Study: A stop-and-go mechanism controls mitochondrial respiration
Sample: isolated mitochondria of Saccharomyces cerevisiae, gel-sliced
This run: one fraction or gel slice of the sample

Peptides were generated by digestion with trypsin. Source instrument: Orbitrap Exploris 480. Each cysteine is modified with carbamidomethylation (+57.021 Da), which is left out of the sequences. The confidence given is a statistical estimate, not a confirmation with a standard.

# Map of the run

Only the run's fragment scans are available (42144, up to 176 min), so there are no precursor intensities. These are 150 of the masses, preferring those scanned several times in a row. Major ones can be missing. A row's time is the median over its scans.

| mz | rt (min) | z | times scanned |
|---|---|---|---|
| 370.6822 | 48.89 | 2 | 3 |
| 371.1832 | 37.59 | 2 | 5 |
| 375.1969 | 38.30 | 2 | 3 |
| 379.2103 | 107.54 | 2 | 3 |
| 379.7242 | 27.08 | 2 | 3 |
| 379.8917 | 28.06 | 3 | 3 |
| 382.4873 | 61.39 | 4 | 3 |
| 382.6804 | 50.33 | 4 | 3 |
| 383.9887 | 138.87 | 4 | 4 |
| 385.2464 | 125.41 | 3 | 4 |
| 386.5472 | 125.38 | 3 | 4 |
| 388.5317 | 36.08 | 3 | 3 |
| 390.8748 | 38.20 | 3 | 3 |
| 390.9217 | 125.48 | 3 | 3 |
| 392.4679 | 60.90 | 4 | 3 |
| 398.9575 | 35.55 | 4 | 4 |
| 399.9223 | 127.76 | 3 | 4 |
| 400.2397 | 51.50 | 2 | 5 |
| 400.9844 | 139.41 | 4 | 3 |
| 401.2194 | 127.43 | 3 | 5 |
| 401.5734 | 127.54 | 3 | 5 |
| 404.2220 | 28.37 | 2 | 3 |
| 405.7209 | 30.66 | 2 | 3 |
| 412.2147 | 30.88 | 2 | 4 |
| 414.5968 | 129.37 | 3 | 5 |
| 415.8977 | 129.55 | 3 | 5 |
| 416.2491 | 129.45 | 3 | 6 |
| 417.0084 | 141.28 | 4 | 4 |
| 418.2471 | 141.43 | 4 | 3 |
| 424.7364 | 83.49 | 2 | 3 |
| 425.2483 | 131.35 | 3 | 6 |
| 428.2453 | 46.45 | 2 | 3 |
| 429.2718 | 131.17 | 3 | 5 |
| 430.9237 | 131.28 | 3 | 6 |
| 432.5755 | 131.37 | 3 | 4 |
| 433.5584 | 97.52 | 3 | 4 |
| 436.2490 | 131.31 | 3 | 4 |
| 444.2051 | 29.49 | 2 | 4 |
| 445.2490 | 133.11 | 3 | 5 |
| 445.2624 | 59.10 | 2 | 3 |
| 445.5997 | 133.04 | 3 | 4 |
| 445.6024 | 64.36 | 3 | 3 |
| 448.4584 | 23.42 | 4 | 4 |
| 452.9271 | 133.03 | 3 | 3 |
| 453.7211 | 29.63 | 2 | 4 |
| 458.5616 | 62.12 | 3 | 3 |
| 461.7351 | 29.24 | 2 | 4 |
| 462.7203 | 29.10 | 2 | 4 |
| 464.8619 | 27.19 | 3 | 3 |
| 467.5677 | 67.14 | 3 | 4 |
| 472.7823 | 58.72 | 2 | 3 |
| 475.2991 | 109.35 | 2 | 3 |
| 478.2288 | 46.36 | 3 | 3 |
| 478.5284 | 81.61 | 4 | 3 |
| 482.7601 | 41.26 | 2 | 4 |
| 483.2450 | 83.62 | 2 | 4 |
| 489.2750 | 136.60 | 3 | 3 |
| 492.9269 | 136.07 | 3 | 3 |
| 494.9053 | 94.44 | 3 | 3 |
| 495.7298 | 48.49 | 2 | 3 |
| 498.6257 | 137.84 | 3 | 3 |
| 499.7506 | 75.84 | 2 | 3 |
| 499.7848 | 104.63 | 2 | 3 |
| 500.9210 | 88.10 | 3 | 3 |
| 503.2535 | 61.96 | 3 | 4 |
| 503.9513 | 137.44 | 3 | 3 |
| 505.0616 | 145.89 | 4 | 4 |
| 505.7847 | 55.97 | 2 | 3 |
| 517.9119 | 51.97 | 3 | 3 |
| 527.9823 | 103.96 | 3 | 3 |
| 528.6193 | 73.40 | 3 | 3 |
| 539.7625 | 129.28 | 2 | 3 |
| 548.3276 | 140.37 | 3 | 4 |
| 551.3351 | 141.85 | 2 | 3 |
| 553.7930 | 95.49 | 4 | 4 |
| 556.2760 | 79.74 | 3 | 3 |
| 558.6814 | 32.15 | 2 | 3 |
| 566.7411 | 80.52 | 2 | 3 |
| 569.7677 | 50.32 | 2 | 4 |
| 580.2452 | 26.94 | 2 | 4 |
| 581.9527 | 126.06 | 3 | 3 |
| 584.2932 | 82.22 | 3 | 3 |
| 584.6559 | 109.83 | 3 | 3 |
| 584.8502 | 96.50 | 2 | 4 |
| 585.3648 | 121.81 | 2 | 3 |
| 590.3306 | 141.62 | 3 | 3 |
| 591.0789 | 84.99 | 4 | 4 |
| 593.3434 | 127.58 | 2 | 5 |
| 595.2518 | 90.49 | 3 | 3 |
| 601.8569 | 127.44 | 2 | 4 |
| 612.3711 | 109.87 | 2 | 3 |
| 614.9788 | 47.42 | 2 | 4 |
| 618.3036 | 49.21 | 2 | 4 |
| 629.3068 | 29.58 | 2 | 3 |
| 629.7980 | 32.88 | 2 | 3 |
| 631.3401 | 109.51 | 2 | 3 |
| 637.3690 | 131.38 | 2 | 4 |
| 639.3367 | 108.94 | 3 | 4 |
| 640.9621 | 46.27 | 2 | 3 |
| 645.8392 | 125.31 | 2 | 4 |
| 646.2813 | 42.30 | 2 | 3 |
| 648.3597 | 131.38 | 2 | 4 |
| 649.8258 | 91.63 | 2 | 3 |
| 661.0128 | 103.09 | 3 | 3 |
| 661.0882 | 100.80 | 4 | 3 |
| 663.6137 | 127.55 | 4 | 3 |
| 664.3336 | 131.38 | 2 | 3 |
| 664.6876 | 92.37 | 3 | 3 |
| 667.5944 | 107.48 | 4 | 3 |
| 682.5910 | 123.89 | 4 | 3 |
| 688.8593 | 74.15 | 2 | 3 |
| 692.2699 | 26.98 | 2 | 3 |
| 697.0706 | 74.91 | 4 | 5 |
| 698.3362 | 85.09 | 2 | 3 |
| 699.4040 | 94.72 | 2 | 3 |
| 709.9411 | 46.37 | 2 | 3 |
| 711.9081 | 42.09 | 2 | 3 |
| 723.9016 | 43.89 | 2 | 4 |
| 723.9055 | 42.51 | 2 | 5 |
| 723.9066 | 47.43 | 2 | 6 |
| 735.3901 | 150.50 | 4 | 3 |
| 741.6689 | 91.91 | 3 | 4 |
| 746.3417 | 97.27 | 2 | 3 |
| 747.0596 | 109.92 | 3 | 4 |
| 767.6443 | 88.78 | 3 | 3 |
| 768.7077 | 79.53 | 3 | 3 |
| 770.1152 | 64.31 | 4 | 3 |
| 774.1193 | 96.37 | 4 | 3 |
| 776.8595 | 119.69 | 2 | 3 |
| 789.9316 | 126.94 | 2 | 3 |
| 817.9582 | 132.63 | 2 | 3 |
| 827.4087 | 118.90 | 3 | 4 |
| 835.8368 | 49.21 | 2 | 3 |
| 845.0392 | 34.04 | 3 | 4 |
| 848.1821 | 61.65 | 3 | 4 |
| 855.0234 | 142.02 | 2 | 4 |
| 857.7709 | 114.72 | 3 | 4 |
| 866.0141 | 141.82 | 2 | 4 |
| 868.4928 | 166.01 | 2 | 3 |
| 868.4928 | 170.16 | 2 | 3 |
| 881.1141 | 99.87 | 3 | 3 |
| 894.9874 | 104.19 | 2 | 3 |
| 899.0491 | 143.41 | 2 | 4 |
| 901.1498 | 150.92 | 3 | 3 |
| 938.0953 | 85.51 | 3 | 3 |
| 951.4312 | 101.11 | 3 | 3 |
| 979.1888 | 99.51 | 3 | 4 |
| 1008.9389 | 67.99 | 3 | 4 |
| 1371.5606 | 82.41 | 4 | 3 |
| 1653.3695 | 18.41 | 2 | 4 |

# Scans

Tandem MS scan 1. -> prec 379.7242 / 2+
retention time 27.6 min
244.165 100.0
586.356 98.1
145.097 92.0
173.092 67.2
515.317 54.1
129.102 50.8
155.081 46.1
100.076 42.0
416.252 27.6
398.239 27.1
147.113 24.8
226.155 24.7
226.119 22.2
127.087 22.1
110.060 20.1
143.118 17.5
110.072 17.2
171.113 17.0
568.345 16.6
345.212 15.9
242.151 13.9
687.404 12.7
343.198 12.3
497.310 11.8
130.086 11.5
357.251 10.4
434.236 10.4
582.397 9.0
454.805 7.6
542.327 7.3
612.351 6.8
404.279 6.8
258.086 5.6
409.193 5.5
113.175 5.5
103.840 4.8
Explained peaks: y(1) = 147.113 | y(2) = 244.165 | y(3) = 345.212 | y(4) = 416.252 | y(5) = 515.317 | y(6) = 586.356 | y(7) = 687.404 | b(2) = 173.092 | b(4) = 343.198 | y(1)-H2O = 129.102 | y(1)-NH3 = 130.086 | y(2)-H2O = 226.155 | y(4)-H2O = 398.239 | y(5)-H2O = 497.310 | y(6)-H2O = 568.345 | b(2)-H2O = 155.081 | b(3)-H2O = 226.119 | a(2) = 145.097 | int(AV-CO) = 143.118 | int(AV) = 171.113 | int(AVA) = 242.151
Likeliest peptide: ATAVATPK
Estimated confidence: 99%
Source protein: Cytochrome b-c1 complex subunit 1, mitochondrial (COR1, P07256)

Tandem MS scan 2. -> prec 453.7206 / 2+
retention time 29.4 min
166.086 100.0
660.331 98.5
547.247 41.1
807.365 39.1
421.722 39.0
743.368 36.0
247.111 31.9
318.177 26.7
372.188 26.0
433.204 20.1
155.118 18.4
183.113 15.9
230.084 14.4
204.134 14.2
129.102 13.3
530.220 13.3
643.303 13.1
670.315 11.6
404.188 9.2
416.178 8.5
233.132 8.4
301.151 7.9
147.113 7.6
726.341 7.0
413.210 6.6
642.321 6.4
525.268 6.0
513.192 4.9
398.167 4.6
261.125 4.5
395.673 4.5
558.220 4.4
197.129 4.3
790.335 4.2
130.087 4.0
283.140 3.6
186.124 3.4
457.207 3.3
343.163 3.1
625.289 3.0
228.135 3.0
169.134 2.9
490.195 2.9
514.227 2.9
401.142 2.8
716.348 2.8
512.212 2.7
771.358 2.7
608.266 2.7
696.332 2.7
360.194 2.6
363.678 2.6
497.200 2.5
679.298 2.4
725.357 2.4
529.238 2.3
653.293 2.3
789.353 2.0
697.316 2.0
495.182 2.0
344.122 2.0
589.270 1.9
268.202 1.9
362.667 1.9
Explained peaks: y(1) = 147.113 | y(2) = 204.134 | y(3) = 318.177 | y(4) = 433.204 | y(5) = 547.247 | y(6) = 660.331 | y(7) = 807.365 | y(7)(2+) = 404.188 | b(2) = 247.111 | b(3) = 360.194 | b(5) = 589.270 | y(1)-H2O = 129.102 | y(1)-NH3 = 130.087 | y(2)-H2O = 186.124 | y(3)-NH3 = 301.151 | y(4)-NH3 = 416.178 | y(5)-H2O = 529.238 | y(5)-NH3 = 530.220 | y(6)-H2O = 642.321 | y(6)-NH3 = 643.303 | y(7)-CH4SO = 743.368 | y(7)-H2O = 789.353 | y(7)-NH3 = 790.335 | y(7)-CH4SO(2+) = 372.188 | y(7)-NH3(2+) = 395.673 | b(2)-CH4SO = 183.113 | b(4)-NH3 = 457.207 | b(5)-CH4SO = 525.268 | b(7)-CH4SO = 696.332 | precursor-CH4SO(2+) = 421.722 | int(LN) = 228.135 | int(M[Oxidation]L-CO) = 233.132 | int(M[Oxidation]L) = 261.125 | int(LND) = 343.163 | int(NDN) = 344.122 | int(NDNG) = 401.142 | int(M[Oxidation]LND) = 490.195
Likeliest peptide: VM[Oxidation]LNDNGK
Estimated confidence: 99%
Source protein: Mitochondrial inner membrane m-AAA protease component YTA12 (YTA12, P40341)

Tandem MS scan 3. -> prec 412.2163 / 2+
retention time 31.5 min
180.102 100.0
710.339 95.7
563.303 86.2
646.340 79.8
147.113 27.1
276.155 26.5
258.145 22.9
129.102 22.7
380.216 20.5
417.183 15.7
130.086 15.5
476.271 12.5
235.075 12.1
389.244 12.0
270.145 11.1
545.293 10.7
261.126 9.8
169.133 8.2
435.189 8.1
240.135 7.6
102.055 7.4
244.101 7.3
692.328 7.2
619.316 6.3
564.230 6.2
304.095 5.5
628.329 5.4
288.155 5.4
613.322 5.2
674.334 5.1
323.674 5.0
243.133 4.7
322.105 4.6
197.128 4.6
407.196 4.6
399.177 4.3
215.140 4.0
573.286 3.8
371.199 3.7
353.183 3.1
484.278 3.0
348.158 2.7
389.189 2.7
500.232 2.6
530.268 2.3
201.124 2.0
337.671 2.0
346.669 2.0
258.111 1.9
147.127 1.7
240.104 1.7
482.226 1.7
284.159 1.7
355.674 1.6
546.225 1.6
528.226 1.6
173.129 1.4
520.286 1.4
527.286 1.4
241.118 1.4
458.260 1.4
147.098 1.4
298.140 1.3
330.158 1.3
Explained peaks: y(1) = 147.113 | y(2) = 276.155 | y(3) = 389.244 | y(4) = 476.271 | y(5) = 563.303 | y(6) = 710.339 | y(6)(2+) = 355.674 | b(2) = 261.126 | b(3) = 348.158 | b(4) = 435.189 | y(1)-H2O = 129.102 | y(1)-NH3 = 130.086 | y(2)-H2O = 258.145 | y(4)-H2O = 458.260 | y(5)-H2O = 545.293 | y(6)-CH4SO = 646.340 | y(6)-H2O = 692.328 | y(6)-CH4SO(2+) = 323.674 | y(6)-H2O(2+) = 346.669 | b(2)-CH4SO = 197.128 | b(3)-CH4SO = 284.159 | b(4)-H2O = 417.183 | b(5)-CH4SO = 484.278 | b(5)-H2O = 530.268 | b(6)-CH4SO = 613.322 | a(4) = 407.196 | precursor-CH4SO(2+) = 380.216 | int(SI-CO) = 173.129 | int(SI) = 201.124 | int(IE-CO) = 215.140 | int(M[Oxidation]S) = 235.075 | int(IE) = 243.133 | int(SSI-H2O) = 270.145 | int(SSI) = 288.155 | int(M[Oxidation]SS-H2O) = 304.095 | int(M[Oxidation]SS) = 322.105 | imm. E = 102.055
Likeliest peptide: IM[Oxidation]SSIEK
Estimated confidence: 99%
Source protein: External NADH-ubiquinone oxidoreductase 1, mitochondrial (NDE1, P40215)

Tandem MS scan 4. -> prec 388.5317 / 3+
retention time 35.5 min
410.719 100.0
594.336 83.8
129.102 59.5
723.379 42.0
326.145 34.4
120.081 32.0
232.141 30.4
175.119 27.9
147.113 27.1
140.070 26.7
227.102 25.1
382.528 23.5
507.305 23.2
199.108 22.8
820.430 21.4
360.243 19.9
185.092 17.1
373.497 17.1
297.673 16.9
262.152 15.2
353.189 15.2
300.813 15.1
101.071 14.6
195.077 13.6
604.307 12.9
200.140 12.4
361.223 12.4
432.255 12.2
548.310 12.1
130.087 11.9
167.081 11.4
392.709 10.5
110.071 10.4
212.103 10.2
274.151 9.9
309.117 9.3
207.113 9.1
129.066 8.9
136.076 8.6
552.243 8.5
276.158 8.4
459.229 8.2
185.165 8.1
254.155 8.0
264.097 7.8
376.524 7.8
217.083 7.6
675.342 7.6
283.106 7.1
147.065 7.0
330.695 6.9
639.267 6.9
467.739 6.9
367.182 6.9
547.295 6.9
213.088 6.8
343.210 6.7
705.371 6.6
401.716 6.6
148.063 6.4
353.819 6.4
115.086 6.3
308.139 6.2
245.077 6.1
Explained peaks: y(1) = 175.119 | y(2) = 232.141 | y(4) = 507.305 | y(4)(2+) = 254.155 | y(5) = 594.336 | y(5)(2+) = 297.673 | y(6) = 723.379 | y(7) = 820.430 | y(7)(2+) = 410.719 | y(7)(3+) = 274.151 | y(8)(2+) = 467.739 | y(3)-NH3 = 343.210 | y(6)-H2O = 705.371 | y(6)-H2O(2+) = 353.189 | y(7)-H2O(2+) = 401.716 | y(8)-NH3(2+) = 459.229 | b(2)-H2O = 212.103 | b(2)-NH3 = 213.088 | b(3)-H2O = 326.145 | b(5)-H2O = 552.243 | b(6)-H2O = 639.267 | a(1) = 101.071 | precursor-H2O(3+) = 382.528 | int(PE-CO) = 199.108 | int(ES) = 217.083 | int(PE) = 227.102 | imm. F = 120.081
Likeliest peptide: QTNPESFKGR
Estimated confidence: 99%
Source protein: Mitochondrial GTP/GDP carrier protein 1 (GGC1, P38988)

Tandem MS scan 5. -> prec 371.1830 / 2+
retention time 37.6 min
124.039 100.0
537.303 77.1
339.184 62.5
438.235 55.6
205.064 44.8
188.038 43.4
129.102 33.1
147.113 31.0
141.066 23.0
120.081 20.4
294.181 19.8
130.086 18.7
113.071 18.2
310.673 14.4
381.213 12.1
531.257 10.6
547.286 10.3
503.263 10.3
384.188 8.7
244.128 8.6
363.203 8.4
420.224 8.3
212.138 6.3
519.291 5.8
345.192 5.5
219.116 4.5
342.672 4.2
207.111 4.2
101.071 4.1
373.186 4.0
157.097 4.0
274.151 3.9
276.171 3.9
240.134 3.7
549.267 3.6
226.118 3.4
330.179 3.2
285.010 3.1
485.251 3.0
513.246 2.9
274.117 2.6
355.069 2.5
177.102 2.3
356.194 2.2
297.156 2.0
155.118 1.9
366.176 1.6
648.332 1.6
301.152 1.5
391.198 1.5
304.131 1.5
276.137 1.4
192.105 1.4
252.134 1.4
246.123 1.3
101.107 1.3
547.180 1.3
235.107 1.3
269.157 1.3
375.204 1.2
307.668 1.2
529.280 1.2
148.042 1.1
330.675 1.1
Explained peaks: y(1) = 147.113 | y(2) = 294.181 | y(3) = 381.213 | y(4) = 438.235 | y(5) = 537.303 | y(5)(2+) = 269.157 | y(6)(2+) = 342.672 | b(2) = 205.064 | b(3) = 304.131 | y(1)-H2O = 129.102 | y(1)-NH3 = 130.086 | y(2)-H2O = 276.171 | y(3)-H2O = 363.203 | y(4)-H2O = 420.224 | y(5)-H2O = 519.291 | y(6)-CH4SO(2+) = 310.673 | b(2)-CH4SO = 141.066 | b(3)-CH4SO = 240.134 | b(4)-CH4SO = 297.156 | b(5)-CH4SO = 384.188 | b(6)-CH4SO = 531.257 | a(3) = 276.137 | precursor-CH4SO(2+) = 339.184 | int(VG) = 157.097 | int(SF-CO) = 207.111 | int(VGS-H2O) = 226.118 | int(SF) = 235.107 | int(VGS) = 244.128 | int(VGSF) = 391.198 | imm. K = 101.107 | imm. F = 120.081
Likeliest peptide: GM[Oxidation]VGSFK
Estimated confidence: 99%
Source protein: Mitochondrial phosphate carrier protein (MIR1, P23641)

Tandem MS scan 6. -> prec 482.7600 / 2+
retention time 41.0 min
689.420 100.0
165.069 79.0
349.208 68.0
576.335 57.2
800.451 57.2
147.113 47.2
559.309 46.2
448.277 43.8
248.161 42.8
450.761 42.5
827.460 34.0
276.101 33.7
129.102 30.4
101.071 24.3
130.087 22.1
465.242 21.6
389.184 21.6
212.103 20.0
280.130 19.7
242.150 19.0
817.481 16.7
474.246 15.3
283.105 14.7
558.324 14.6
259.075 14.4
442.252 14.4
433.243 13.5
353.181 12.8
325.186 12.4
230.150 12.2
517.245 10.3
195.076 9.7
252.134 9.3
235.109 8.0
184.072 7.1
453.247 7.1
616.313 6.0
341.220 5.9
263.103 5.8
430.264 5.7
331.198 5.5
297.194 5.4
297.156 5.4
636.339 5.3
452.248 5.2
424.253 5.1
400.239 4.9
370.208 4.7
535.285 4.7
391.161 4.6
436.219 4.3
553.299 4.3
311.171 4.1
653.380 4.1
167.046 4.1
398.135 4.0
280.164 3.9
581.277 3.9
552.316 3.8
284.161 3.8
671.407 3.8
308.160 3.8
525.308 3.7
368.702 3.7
Explained peaks: y(1) = 147.113 | y(2) = 248.161 | y(3) = 349.208 | y(4) = 448.277 | y(5) = 576.335 | y(6) = 689.420 | y(7) = 817.481 | b(2) = 276.101 | b(3) = 389.184 | b(4) = 517.245 | b(5) = 616.313 | y(1)-H2O = 129.102 | y(1)-NH3 = 130.087 | y(2)-H2O = 230.150 | y(3)-H2O = 331.198 | y(4)-H2O = 430.264 | y(5)-H2O = 558.324 | y(5)-NH3 = 559.309 | y(6)-H2O = 671.407 | y(7)-NH3 = 800.451 | y(7)-H2O(2+) = 400.239 | b(2)-CH4SO = 212.103 | b(2)-NH3 = 259.075 | b(3)-CH4SO = 325.186 | b(4)-CH4SO = 453.247 | b(5)-CH4SO = 552.316 | precursor-CH4SO(2+) = 450.761 | precursor-NH3(2+) = 474.246 | int(QL) = 242.150 | int(LQV) = 341.220 | int(QLQ) = 370.208 | imm. Q = 101.071
Likeliest peptide: M[Oxidation]QLQVTTK
Estimated confidence: 99%
Source protein: Mitochondrial 2-oxodicarboxylate carrier 1 (ODC1, Q03028)

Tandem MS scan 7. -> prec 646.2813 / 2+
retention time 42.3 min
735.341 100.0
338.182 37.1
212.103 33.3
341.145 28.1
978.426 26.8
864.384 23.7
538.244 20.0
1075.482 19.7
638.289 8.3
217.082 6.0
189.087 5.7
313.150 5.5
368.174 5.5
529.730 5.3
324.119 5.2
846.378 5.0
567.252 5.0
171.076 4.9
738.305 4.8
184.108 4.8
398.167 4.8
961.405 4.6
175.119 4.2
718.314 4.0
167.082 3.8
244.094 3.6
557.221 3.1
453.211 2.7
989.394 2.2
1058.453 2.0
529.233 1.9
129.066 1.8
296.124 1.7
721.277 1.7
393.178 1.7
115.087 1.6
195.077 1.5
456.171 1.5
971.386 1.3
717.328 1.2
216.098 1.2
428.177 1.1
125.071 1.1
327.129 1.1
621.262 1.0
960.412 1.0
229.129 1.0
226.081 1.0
Explained peaks: y(1) = 175.119 | y(2) = 338.182 | y(3) = 453.211 | y(4) = 567.252 | y(5) = 638.289 | y(6) = 735.341 | y(6)(2+) = 368.174 | y(7) = 864.384 | y(8) = 978.426 | y(9) = 1075.482 | y(9)(2+) = 538.244 | b(2) = 217.082 | b(4) = 428.177 | b(5) = 557.221 | y(5)-NH3 = 621.262 | y(6)-H2O = 717.328 | y(6)-NH3 = 718.314 | y(7)-H2O = 846.378 | y(8)-H2O = 960.412 | y(8)-NH3 = 961.405 | y(9)-NH3 = 1058.453 | y(9)-H2O(2+) = 529.233 | y(9)-NH3(2+) = 529.730 | b(3)-H2O = 296.124 | a(2) = 189.087 | int(PN-CO) = 184.108 | int(PN) = 212.103 | int(NE-CO) = 216.098 | int(NE-H2O) = 226.081 | int(NE) = 244.094 | int(DPN) = 327.129 | int(PNE) = 341.145 | int(PAND) = 398.167 | int(DPNE) = 456.171
Likeliest peptide: TDPNEPANDYR
Estimated confidence: 99%
Source protein: D-lactate dehydrogenase [cytochrome] 1, mitochondrial (DLD1, P32891)

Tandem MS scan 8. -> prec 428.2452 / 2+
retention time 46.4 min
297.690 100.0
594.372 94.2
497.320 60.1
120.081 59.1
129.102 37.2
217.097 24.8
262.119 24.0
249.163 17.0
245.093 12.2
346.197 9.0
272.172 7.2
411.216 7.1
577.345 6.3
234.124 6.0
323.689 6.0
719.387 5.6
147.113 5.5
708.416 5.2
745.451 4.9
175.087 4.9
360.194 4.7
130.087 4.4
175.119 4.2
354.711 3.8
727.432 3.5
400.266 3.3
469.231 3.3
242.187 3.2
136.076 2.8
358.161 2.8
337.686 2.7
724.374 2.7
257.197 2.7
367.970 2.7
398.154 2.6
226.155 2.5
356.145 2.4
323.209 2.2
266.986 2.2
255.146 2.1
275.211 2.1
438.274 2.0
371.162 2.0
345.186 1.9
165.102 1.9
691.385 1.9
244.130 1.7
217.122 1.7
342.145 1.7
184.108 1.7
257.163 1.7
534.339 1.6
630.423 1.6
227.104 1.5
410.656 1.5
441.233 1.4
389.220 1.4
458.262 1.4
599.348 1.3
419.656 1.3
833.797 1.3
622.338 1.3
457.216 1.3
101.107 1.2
Explained peaks: y(1) = 175.119 | y(2) = 272.172 | y(3) = 400.266 | y(4) = 497.320 | y(4)(2+) = 249.163 | y(5) = 594.372 | y(5)(2+) = 297.690 | y(6) = 708.416 | y(6)(2+) = 354.711 | b(2) = 262.119 | y(2)-NH3 = 255.146 | y(5)-NH3 = 577.345 | y(6)-NH3 = 691.385 | y(6)-NH3(2+) = 346.197 | b(2)-NH3 = 245.093 | b(3)-NH3 = 342.145 | a(2) = 234.124 | int(PK) = 226.155 | int(PPK) = 323.209 | imm. K = 101.107 | imm. F = 120.081
Likeliest peptide: FNPPKPR
Estimated confidence: 99%
Source protein: Cytochrome c1, heme protein, mitochondrial (CYT1, P07143)

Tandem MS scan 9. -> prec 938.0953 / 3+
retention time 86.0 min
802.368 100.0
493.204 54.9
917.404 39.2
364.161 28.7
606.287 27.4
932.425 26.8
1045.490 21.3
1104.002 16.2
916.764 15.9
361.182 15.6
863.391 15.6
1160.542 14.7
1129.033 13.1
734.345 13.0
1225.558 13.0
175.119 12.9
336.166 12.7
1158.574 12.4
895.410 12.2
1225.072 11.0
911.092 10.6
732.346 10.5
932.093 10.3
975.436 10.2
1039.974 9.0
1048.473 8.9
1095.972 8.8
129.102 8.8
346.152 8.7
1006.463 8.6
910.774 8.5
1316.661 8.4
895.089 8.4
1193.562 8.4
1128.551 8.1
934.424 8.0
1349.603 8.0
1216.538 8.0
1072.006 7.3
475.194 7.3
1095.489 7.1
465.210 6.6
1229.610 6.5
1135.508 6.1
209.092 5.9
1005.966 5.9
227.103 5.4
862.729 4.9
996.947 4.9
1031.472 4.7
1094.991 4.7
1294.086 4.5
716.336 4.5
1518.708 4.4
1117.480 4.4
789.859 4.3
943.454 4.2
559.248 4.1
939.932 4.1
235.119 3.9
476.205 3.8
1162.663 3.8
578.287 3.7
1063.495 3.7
Explained peaks: y(1) = 175.119 | y(3) = 361.182 | y(4) = 476.205 | y(7) = 802.368 | y(8) = 917.404 | y(9) = 1045.490 | y(10) = 1158.574 | y(11) = 1229.610 | y(12) = 1316.661 | y(13)(2+) = 732.346 | y(14)(2+) = 789.859 | y(17)(2+) = 939.932 | y(18)(2+) = 975.436 | y(19)(2+) = 1039.974 | y(20)(2+) = 1104.002 | y(21)(2+) = 1160.542 | y(22)(2+) = 1225.072 | y(23)(3+) = 862.729 | b(2) = 227.103 | b(3) = 364.161 | b(4) = 493.204 | b(5) = 606.287 | b(6) = 734.345 | b(7) = 863.391 | b(8) = 934.424 | b(9) = 1048.473 | b(10) = 1135.508 | b(12) = 1349.603 | b(18)(2+) = 1005.966 | y(5)-H2O = 559.248 | y(18)-CH4SO(2+) = 943.454 | y(19)-NH3(2+) = 1031.472 | y(20)-CH4SO(2+) = 1072.006 | y(20)-H2O(2+) = 1094.991 | y(20)-NH3(2+) = 1095.489 | b(2)-H2O = 209.092 | b(3)-H2O = 346.152 | b(4)-H2O = 475.194 | b(6)-H2O = 716.336 | b(10)-H2O = 1117.480 | b(11)-H2O = 1216.538 | b(18)-H2O(2+) = 996.947 | a(3) = 336.166 | a(4) = 465.210 | precursor-CH4SO(3+) = 916.764 | precursor-H2O(3+) = 932.093 | precursor-NH3(3+) = 932.425 | int(PH) = 235.119 | b(18)(2+) iso1 = 1006.463
Likeliest peptide: [Formyl]-TPHEIQEANSVDM[Oxidation]SALKDPQTDADR
Estimated confidence: 85%
Source protein: Cytochrome b-c1 complex subunit Rieske, mitochondrial (RIP1, P08067)

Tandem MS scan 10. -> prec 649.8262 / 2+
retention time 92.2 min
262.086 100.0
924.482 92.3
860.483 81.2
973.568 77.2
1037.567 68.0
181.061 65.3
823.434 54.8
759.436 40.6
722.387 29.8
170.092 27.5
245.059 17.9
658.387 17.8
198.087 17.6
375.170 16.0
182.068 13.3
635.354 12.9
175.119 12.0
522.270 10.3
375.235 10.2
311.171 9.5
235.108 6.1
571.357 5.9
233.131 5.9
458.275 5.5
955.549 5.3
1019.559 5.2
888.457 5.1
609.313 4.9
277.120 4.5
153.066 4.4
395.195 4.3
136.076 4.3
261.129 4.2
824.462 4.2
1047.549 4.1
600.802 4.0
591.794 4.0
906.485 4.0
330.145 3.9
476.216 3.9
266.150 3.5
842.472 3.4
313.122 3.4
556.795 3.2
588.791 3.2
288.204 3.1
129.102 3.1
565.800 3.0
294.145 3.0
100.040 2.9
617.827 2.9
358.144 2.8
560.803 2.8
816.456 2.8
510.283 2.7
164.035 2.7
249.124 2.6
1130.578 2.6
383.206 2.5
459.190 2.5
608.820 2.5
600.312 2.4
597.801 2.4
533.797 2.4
Explained peaks: y(1) = 175.119 | y(2) = 288.204 | y(3) = 375.235 | y(4) = 522.270 | y(5) = 635.354 | y(6) = 722.387 | y(7) = 823.434 | y(8) = 924.482 | y(9) = 1037.567 | b(2) = 262.086 | b(3) = 375.170 | b(4) = 476.216 | y(4)-CH4SO = 458.275 | y(5)-CH4SO = 571.357 | y(6)-CH4SO = 658.387 | y(7)-CH4SO = 759.436 | y(8)-CH4SO = 860.483 | y(9)-CH4SO = 973.568 | y(9)-H2O = 1019.559 | y(9)-H2O(2+) = 510.283 | b(2)-CH4SO = 198.087 | b(2)-NH3 = 245.059 | b(3)-CH4SO = 311.171 | b(3)-NH3 = 358.144 | b(4)-NH3 = 459.190 | precursor-CH4SO(2+) = 617.827 | int(M[Oxidation]L-CO) = 233.131 | int(M[Oxidation]L) = 261.129
Likeliest peptide: NM[Oxidation]LTTSLM[Oxidation]SIR
Estimated confidence: 99%
Source protein: Mitochondrial escape protein 2 (YME2, P32843)

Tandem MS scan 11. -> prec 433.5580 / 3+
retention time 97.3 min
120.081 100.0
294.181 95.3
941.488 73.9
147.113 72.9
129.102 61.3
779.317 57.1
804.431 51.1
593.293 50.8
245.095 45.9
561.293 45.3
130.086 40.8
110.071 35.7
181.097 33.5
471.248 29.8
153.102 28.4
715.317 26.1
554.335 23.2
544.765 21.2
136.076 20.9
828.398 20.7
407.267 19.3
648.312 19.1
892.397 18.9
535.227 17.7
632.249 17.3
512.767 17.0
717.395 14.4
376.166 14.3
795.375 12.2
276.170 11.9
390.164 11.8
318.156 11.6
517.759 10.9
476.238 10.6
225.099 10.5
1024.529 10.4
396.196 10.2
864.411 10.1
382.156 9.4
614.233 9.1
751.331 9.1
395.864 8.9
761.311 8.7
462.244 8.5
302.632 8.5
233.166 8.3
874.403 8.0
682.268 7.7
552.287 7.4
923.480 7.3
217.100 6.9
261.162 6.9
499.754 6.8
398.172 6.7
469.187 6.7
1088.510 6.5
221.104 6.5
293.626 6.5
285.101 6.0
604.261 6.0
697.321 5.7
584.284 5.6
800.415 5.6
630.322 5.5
Explained peaks: y(1) = 147.113 | y(2) = 294.181 | y(3) = 407.267 | y(4) = 554.335 | y(5) = 717.395 | y(6) = 804.431 | y(7) = 941.488 | y(7)(2+) = 471.248 | y(8) = 1088.510 | y(8)(2+) = 544.765 | y(9)(2+) = 593.293 | y(9)(3+) = 395.864 | b(7) = 892.397 | y(1)-H2O = 129.102 | y(1)-NH3 = 130.086 | y(2)-H2O = 276.170 | y(7)-H2O = 923.480 | y(7)-H2O(2+) = 462.244 | y(8)-CH4SO = 1024.529 | y(8)-CH4SO(2+) = 512.767 | y(9)-CH4SO(2+) = 561.293 | y(9)-H2O(2+) = 584.284 | b(7)-CH4SO = 828.398 | b(7)-H2O = 874.403 | a(7) = 864.411 | int(PM[Oxidation]-CO) = 217.100 | int(HS) = 225.099 | int(FI-CO) = 233.166 | int(PM[Oxidation]) = 245.095 | int(FI) = 261.162 | int(M[Oxidation]H) = 285.101 | int(PM[Oxidation]H) = 382.156 | int(SYF) = 398.172 | int(PM[Oxidation]HS) = 469.187 | int(HSYF) = 535.227 | int(PM[Oxidation]HSY) = 632.249 | int(PM[Oxidation]HSYF) = 779.317 | imm. H = 110.071 | imm. F = 120.081 | imm. Y = 136.076 | y(9)(3+) iso1 = 396.196
Likeliest peptide: IPM[Oxidation]HSYFIFK
Estimated confidence: 99%
Source protein: Intron-encoded RNA maturase bI4 (BI4, P03879) (or a close relative)

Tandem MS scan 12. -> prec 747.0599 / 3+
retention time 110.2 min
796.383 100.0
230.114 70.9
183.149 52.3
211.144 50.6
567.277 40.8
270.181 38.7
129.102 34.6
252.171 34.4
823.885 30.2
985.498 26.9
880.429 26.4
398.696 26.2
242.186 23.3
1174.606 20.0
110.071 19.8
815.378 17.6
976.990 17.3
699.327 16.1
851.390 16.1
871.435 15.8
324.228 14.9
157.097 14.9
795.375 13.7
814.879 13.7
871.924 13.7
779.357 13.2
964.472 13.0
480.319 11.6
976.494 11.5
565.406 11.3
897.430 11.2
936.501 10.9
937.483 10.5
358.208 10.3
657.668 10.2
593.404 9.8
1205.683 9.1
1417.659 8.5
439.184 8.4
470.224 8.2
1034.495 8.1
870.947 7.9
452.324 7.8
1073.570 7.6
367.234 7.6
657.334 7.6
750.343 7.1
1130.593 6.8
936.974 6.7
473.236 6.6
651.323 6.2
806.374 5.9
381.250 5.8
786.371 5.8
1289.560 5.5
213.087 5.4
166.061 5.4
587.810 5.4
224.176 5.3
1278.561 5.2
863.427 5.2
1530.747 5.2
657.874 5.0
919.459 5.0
Explained peaks: y(2) = 230.114 | y(3) = 358.208 | y(4) = 473.236 | y(6) = 699.327 | y(7) = 796.383 | y(7)(2+) = 398.696 | y(8) = 897.430 | y(9) = 1034.495 | y(11) = 1278.561 | y(14)(2+) = 795.375 | y(15)(2+) = 823.885 | y(16)(2+) = 880.429 | y(17)(2+) = 936.974 | y(18)(2+) = 985.498 | y(18)(3+) = 657.334 | b(1) = 157.097 | b(2) = 270.181 | b(3) = 367.234 | b(4) = 480.319 | b(5) = 593.404 | b(11) = 1205.683 | y(2)-NH3 = 213.087 | y(7)-NH3 = 779.357 | y(14)-H2O(2+) = 786.371 | y(15)-H2O(2+) = 814.879 | y(15)-NH3(2+) = 815.378 | y(16)-NH3(2+) = 871.924 | y(18)-H2O(2+) = 976.494 | y(18)-NH3(2+) = 976.990 | b(2)-H2O = 252.171 | a(1) = 129.102 | a(2) = 242.186 | a(4) = 452.324 | a(5) = 565.406 | int(IP-CO) = 183.149 | int(IP) = 211.144 | int(IPL) = 324.228 | int(PLLG) = 381.250 | int(PPED) = 439.184 | int(PEDK) = 470.224 | int(PPEDK) = 567.277 | imm. H = 110.071 | y(18)(3+) iso1 = 657.668 | y(17)(2+) iso1 = 937.483
Likeliest peptide: [Formyl]-KIPLLGPTLEDHTPPEDKPN
Estimated confidence: 75%
Also possible: K[Formyl]IPLLGPTLEDHTPPEDKPN, probability 15%
Source protein: Cytochrome b-c1 complex subunit 10, mitochondrial (QCR10, P37299)

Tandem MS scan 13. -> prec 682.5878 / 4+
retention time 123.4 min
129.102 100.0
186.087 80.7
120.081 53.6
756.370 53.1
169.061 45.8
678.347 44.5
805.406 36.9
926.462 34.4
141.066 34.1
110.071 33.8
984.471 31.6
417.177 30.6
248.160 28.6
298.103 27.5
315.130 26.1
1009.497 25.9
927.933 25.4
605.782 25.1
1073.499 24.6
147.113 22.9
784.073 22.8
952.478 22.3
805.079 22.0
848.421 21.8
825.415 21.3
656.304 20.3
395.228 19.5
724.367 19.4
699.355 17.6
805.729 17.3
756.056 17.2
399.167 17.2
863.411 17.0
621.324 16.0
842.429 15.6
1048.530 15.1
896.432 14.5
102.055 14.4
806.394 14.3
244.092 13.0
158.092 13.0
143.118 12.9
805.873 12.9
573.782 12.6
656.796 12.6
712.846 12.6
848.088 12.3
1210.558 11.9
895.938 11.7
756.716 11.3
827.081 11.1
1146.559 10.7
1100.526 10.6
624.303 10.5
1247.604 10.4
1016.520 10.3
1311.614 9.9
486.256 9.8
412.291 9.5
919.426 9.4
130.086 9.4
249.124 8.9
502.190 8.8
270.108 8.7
Explained peaks: y(1) = 147.113 | y(2) = 248.160 | y(3) = 395.228 | y(5) = 621.324 | y(6) = 678.347 | y(7) = 825.415 | y(8) = 926.462 | y(9) = 1073.499 | y(10) = 1210.558 | y(10)(2+) = 605.782 | y(11) = 1311.614 | y(11)(2+) = 656.304 | y(12)(2+) = 712.846 | y(13)(2+) = 756.370 | y(15)(2+) = 863.411 | y(16)(2+) = 927.933 | y(17)(2+) = 984.471 | y(18)(2+) = 1048.530 | y(18)(3+) = 699.355 | y(20)(3+) = 756.056 | y(21)(3+) = 805.079 | y(22)(3+) = 848.088 | b(2) = 186.087 | b(3) = 315.130 | y(1)-H2O = 129.102 | y(1)-NH3 = 130.086 | y(9)-CH4SO = 1009.497 | y(10)-CH4SO = 1146.559 | y(10)-CH4SO(2+) = 573.782 | y(11)-CH4SO = 1247.604 | y(11)-CH4SO(2+) = 624.303 | y(13)-CH4SO(2+) = 724.367 | y(16)-CH4SO(2+) = 895.938 | y(16)-NH3(2+) = 919.426 | y(17)-CH4SO(2+) = 952.478 | y(18)-CH4SO(2+) = 1016.520 | b(2)-NH3 = 169.061 | b(3)-NH3 = 298.103 | b(5)-NH3 = 502.190 | b(10)-NH3 = 1100.526 | a(2) = 158.092 | int(NE) = 244.092 | int(TF) = 249.124 | int(GIKL) = 412.291 | int(KLED) = 486.256 | imm. E = 102.055 | imm. H = 110.071 | imm. F = 120.081 | y(21)(3+) iso1 = 805.406 | y(22)(3+) iso1 = 848.421 | y(16)-CH4SO(2+) iso1 = 896.432
Likeliest peptide: ANEFGIKLEDVSITHM[Oxidation]TFGPEFTK
Estimated confidence: 99%
Source protein: Prohibitin-1 (PHB1, P40961)

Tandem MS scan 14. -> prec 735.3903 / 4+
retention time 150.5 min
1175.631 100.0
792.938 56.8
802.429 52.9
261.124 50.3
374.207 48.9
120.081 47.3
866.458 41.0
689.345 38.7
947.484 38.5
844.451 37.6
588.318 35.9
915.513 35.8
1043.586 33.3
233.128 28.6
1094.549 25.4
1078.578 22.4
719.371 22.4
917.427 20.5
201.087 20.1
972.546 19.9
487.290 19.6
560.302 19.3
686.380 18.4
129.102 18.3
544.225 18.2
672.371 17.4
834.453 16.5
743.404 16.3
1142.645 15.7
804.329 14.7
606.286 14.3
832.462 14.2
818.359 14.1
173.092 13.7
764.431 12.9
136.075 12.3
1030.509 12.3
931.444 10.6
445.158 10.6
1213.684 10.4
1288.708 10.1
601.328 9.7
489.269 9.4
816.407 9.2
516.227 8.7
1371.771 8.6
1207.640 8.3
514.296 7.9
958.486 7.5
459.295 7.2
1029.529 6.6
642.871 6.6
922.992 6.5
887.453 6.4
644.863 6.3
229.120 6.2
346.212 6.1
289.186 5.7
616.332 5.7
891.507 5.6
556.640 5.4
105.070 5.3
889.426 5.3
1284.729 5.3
Explained peaks: y(4) = 514.296 | y(5) = 601.328 | y(6) = 672.371 | y(7) = 743.404 | y(8) = 844.451 | y(9) = 972.546 | y(10) = 1043.586 | y(11) = 1142.645 | y(12) = 1213.684 | y(13) = 1284.729 | y(13)(2+) = 642.871 | y(14) = 1371.771 | y(14)(2+) = 686.380 | y(16)(2+) = 764.431 | y(17)(2+) = 792.938 | y(18)(2+) = 866.458 | y(19)(2+) = 922.992 | b(3)(2+) = 173.092 | b(5) = 606.286 | b(6) = 719.371 | b(7) = 832.462 | b(8) = 947.484 | b(9) = 1094.549 | b(10) = 1207.640 | y(18)-CH4SO(2+) = 834.453 | int(ID) = 229.120 | int(FLID) = 489.269 | imm. F = 120.081
Likeliest peptide: KESNFLIDFLM[Oxidation]GGVSAAVAKTAASPIER
Estimated confidence: 99%
Source protein: ADP,ATP carrier protein 2 (PET9, P18239)

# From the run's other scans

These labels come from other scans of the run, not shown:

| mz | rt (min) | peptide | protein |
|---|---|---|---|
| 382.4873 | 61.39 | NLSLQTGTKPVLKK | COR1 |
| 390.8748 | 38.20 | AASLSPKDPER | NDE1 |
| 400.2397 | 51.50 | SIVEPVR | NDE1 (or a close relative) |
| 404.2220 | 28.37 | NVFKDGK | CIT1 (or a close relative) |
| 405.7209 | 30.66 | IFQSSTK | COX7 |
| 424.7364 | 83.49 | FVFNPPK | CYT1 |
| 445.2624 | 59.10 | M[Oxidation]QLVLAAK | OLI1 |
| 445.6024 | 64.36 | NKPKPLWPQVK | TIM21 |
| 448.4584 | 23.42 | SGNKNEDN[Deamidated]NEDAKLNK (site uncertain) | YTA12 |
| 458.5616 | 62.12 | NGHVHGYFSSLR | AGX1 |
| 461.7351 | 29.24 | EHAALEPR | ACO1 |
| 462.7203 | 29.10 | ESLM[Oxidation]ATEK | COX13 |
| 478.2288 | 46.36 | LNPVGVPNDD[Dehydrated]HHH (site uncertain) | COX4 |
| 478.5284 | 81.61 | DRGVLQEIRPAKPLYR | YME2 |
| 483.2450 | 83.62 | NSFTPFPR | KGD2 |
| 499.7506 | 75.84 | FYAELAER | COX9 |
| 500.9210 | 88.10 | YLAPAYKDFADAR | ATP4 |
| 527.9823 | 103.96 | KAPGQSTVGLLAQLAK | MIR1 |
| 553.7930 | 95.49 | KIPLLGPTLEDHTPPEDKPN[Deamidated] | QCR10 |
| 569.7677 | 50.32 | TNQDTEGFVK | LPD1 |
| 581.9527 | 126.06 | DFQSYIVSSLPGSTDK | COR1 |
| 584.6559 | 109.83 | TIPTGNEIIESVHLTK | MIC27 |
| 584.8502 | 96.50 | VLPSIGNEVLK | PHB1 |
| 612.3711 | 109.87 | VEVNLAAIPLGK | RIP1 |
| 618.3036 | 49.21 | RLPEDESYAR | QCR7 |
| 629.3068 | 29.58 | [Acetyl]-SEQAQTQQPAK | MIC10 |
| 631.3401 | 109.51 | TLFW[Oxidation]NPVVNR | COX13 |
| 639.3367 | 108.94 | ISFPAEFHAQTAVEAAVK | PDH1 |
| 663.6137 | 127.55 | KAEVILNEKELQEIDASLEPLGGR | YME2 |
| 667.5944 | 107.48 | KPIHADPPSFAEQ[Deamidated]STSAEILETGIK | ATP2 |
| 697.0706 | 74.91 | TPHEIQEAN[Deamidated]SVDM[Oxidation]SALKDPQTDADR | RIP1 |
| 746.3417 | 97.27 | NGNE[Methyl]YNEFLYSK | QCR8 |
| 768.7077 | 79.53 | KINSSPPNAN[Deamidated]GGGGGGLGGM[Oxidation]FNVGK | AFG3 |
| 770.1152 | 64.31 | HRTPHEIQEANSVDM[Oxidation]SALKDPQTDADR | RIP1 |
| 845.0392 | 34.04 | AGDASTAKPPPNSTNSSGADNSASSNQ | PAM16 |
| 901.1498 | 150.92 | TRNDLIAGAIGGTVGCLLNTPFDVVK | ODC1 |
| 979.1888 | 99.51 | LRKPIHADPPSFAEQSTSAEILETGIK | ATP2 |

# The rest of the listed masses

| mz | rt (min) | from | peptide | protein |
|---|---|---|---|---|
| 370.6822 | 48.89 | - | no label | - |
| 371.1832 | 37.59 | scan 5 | GM[Oxidation]VGSFK | MIR1 |
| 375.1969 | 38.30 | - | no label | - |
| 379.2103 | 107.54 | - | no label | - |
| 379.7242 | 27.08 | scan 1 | ATAVATPK | COR1 |
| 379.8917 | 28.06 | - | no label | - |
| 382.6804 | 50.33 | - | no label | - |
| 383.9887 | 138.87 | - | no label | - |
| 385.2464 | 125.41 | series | likely an ethoxylated polymer, in a series with steps of C2H4O | - |
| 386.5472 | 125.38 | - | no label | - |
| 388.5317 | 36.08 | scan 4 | QTNPESFKGR | GGC1 |
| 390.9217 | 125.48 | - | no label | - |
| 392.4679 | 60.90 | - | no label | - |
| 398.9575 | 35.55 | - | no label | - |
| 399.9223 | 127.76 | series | likely an ethoxylated polymer, in a series with steps of C2H4O | - |
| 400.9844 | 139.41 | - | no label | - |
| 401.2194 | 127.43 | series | likely an ethoxylated polymer, in a series with steps of C2H4O | - |
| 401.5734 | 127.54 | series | likely an ethoxylated polymer, in a series with steps of C2H4O | - |
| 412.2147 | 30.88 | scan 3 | IM[Oxidation]SSIEK | NDE1 |
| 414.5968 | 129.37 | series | likely an ethoxylated polymer, in a series with steps of C2H4O | - |
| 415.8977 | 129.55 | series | likely an ethoxylated polymer, in a series with steps of C2H4O | - |
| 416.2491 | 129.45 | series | likely an ethoxylated polymer, in a series with steps of C2H4O | - |
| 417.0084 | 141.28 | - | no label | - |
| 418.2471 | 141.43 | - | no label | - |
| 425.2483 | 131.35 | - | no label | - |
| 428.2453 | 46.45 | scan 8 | FNPPKPR | CYT1 |
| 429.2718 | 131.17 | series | likely an ethoxylated polymer, in a series with steps of C2H4O | - |
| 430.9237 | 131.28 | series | likely an ethoxylated polymer, in a series with steps of C2H4O | - |
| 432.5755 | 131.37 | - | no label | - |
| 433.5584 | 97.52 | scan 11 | IPM[Oxidation]HSYFIFK | BI4 (or a close relative) |
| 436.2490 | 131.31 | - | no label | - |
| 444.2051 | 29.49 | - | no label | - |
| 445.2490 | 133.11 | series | likely an ethoxylated polymer, in a series with steps of C2H4O | - |
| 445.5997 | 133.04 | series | likely an ethoxylated polymer, in a series with steps of C2H4O | - |
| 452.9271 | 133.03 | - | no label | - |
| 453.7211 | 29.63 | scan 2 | VM[Oxidation]LNDNGK | YTA12 |
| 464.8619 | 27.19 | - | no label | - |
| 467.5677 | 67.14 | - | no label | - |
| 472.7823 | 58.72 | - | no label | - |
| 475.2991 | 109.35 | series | likely an ethoxylated polymer, in a series with steps of C2H4O | - |
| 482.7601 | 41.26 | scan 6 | M[Oxidation]QLQVTTK | ODC1 |
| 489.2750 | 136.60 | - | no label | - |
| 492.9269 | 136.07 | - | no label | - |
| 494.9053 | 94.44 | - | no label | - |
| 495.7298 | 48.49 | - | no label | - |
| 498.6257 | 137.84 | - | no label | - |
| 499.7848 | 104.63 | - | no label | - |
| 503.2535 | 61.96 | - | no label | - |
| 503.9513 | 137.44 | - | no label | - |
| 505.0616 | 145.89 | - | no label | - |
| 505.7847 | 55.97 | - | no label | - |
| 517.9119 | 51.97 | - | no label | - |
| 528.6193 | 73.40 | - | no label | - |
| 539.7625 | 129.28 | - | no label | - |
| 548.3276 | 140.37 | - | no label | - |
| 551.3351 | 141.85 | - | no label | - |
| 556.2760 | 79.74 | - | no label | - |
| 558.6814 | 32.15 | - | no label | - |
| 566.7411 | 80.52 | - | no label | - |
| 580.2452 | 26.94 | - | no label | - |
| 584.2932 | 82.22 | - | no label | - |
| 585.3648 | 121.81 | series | likely an ethoxylated polymer, in a series with steps of C2H4O | - |
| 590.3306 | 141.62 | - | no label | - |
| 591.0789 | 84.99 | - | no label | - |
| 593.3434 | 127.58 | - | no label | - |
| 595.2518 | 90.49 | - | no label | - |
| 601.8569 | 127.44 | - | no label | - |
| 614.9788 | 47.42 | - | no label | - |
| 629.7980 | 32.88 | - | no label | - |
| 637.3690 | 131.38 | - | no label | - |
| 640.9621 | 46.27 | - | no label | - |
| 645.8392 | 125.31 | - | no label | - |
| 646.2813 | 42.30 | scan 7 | TDPNEPANDYR | DLD1 |
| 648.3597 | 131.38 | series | likely an ethoxylated polymer, in a series with steps of C2H4O | - |
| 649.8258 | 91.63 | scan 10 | NM[Oxidation]LTTSLM[Oxidation]SIR | YME2 |
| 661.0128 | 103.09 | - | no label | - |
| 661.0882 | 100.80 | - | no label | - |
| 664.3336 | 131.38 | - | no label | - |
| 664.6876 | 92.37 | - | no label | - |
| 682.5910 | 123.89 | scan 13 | ANEFGIKLEDVSITHM[Oxidation]TFGPEFTK | PHB1 |
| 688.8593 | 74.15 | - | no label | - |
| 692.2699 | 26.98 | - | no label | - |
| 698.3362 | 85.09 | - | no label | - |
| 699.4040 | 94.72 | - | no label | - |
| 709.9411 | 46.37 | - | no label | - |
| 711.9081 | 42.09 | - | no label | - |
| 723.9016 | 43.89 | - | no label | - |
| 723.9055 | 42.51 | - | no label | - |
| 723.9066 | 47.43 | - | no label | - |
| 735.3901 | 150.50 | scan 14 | KESNFLIDFLM[Oxidation]GGVSAAVAKTAASPIER | PET9 |
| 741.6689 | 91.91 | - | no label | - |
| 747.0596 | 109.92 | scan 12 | [Formyl]-KIPLLGPTLEDHTPPEDKPN (site uncertain) | QCR10 |
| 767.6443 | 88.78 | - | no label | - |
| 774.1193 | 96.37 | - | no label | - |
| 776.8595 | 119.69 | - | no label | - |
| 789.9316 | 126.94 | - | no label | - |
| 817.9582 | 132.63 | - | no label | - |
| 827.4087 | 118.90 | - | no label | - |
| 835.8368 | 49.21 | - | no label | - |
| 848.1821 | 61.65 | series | likely an ethoxylated polymer, in a series with steps of C2H4O | - |
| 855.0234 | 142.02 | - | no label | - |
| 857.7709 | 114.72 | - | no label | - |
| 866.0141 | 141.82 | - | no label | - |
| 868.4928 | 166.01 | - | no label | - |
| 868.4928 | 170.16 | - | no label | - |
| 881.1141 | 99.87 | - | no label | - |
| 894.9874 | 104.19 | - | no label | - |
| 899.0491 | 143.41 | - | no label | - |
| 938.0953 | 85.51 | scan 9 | [Formyl]-TPHEIQEANSVDM[Oxidation]SALKDPQTDADR | RIP1 |
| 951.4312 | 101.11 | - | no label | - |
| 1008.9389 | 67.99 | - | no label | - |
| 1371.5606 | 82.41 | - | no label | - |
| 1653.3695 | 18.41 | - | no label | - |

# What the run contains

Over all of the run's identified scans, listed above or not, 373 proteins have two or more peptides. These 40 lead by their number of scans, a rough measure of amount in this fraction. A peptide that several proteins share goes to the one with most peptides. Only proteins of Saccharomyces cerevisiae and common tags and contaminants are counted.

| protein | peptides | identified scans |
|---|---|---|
| Cytochrome b-c1 complex subunit 2, mitochondrial (QCR2, P07257) | 120 | 606 |
| ADP,ATP carrier protein 2 (PET9, P18239) | 107 | 597 |
| ATP synthase subunit beta, mitochondrial (ATP2, P00830) | 113 | 530 |
| ATP synthase subunit alpha, mitochondrial (ATP1, P07251) | 118 | 522 |
| Cytochrome b-c1 complex subunit 1, mitochondrial (COR1, P07256) | 106 | 461 |
| Prohibitin-2 (PHB2, P50085) | 77 | 313 |
| Cytochrome c1, heme protein, mitochondrial (CYT1, P07143) | 37 | 287 |
| Cytochrome b-c1 complex subunit Rieske, mitochondrial (RIP1, P08067) | 47 | 280 |
| Mitochondrial inner membrane m-AAA protease component YTA12 (YTA12, P40341) | 87 | 277 |
| Prohibitin-1 (PHB1, P40961) | 67 | 266 |
| Cytochrome b-c1 complex subunit 7, mitochondrial (QCR7, P00128) | 38 | 264 |
| Mitochondrial escape protein 2 (YME2, P32843) | 90 | 236 |
| Cytochrome c oxidase subunit 13, mitochondrial (COX13, P32799) | 32 | 222 |
| Cytochrome c oxidase subunit 5A, mitochondrial (COX5A, P00424) | 36 | 152 |
| D-lactate dehydrogenase [cytochrome] 1, mitochondrial (DLD1, P32891) | 63 | 151 |
| Rotenone-insensitive NADH-ubiquinone oxidoreductase, mitochondrial (NDI1, P32340) | 44 | 148 |
| Probable 2-methylcitrate dehydratase (PDH1, Q12428) | 48 | 144 |
| Plasma membrane ATPase 1 (PMA1, P05030) | 56 | 139 |
| External NADH-ubiquinone oxidoreductase 1, mitochondrial (NDE1, P40215) | 51 | 132 |
| Dihydrolipoyllysine-residue succinyltransferase component of 2-oxoglutarate dehydrogenase complex, mitochondrial (KGD2, P19262) | 42 | 131 |
| Mitochondrial phosphate carrier protein (MIR1, P23641) | 42 | 130 |
| Cytochrome c oxidase subunit 4, mitochondrial (COX4, P04037) | 37 | 129 |
| Cytochrome c oxidase subunit 2 (COX2, P00410) | 25 | 127 |
| Succinate/fumarate mitochondrial transporter (SFC1, P33303) | 36 | 124 |
| ATP synthase subunit d, mitochondrial (ATP7, P30902) | 36 | 122 |
| ATP synthase subunit gamma, mitochondrial (ATP3, P38077) | 41 | 121 |
| Succinate dehydrogenase [ubiquinone] flavoprotein subunit, mitochondrial (SDH1, Q00711) | 47 | 120 |
| ATP synthase subunit 5, mitochondrial (ATP5, P09457) | 37 | 120 |
| Cytochrome b-c1 complex subunit 10, mitochondrial (QCR10, P37299) | 15 | 111 |
| Mitochondrial inner membrane m-AAA protease component YTA10 (AFG3, P39925) | 43 | 107 |
| ATP synthase subunit 4, mitochondrial (ATP4, P05626) | 29 | 101 |
| Cytochrome c oxidase subunit 6, mitochondrial (COX6, P00427) | 22 | 99 |
| Mitochondrial 2-oxodicarboxylate carrier 1 (ODC1, Q03028) | 29 | 87 |
| Cytochrome b-c1 complex subunit 8, mitochondrial (QCR8, P08525) | 20 | 86 |
| Mitochondrial 15S rRNA processing factor CCM1 (CCM1, P48237) | 50 | 83 |
| Trypsin (P00761, Sus scrofa), a common contaminant | 14 | 83 |
| Glycerol-3-phosphate dehydrogenase, mitochondrial (GUT2, P32191) | 40 | 81 |
| Alcohol dehydrogenase 3, mitochondrial (ADH3, P07246) | 34 | 81 |
| Succinate dehydrogenase [ubiquinone] iron-sulfur subunit, mitochondrial (SDH2, P21801) | 28 | 75 |
| Single-stranded DNA-binding protein RIM1, mitochondrial (RIM1, P32445) | 24 | 67 |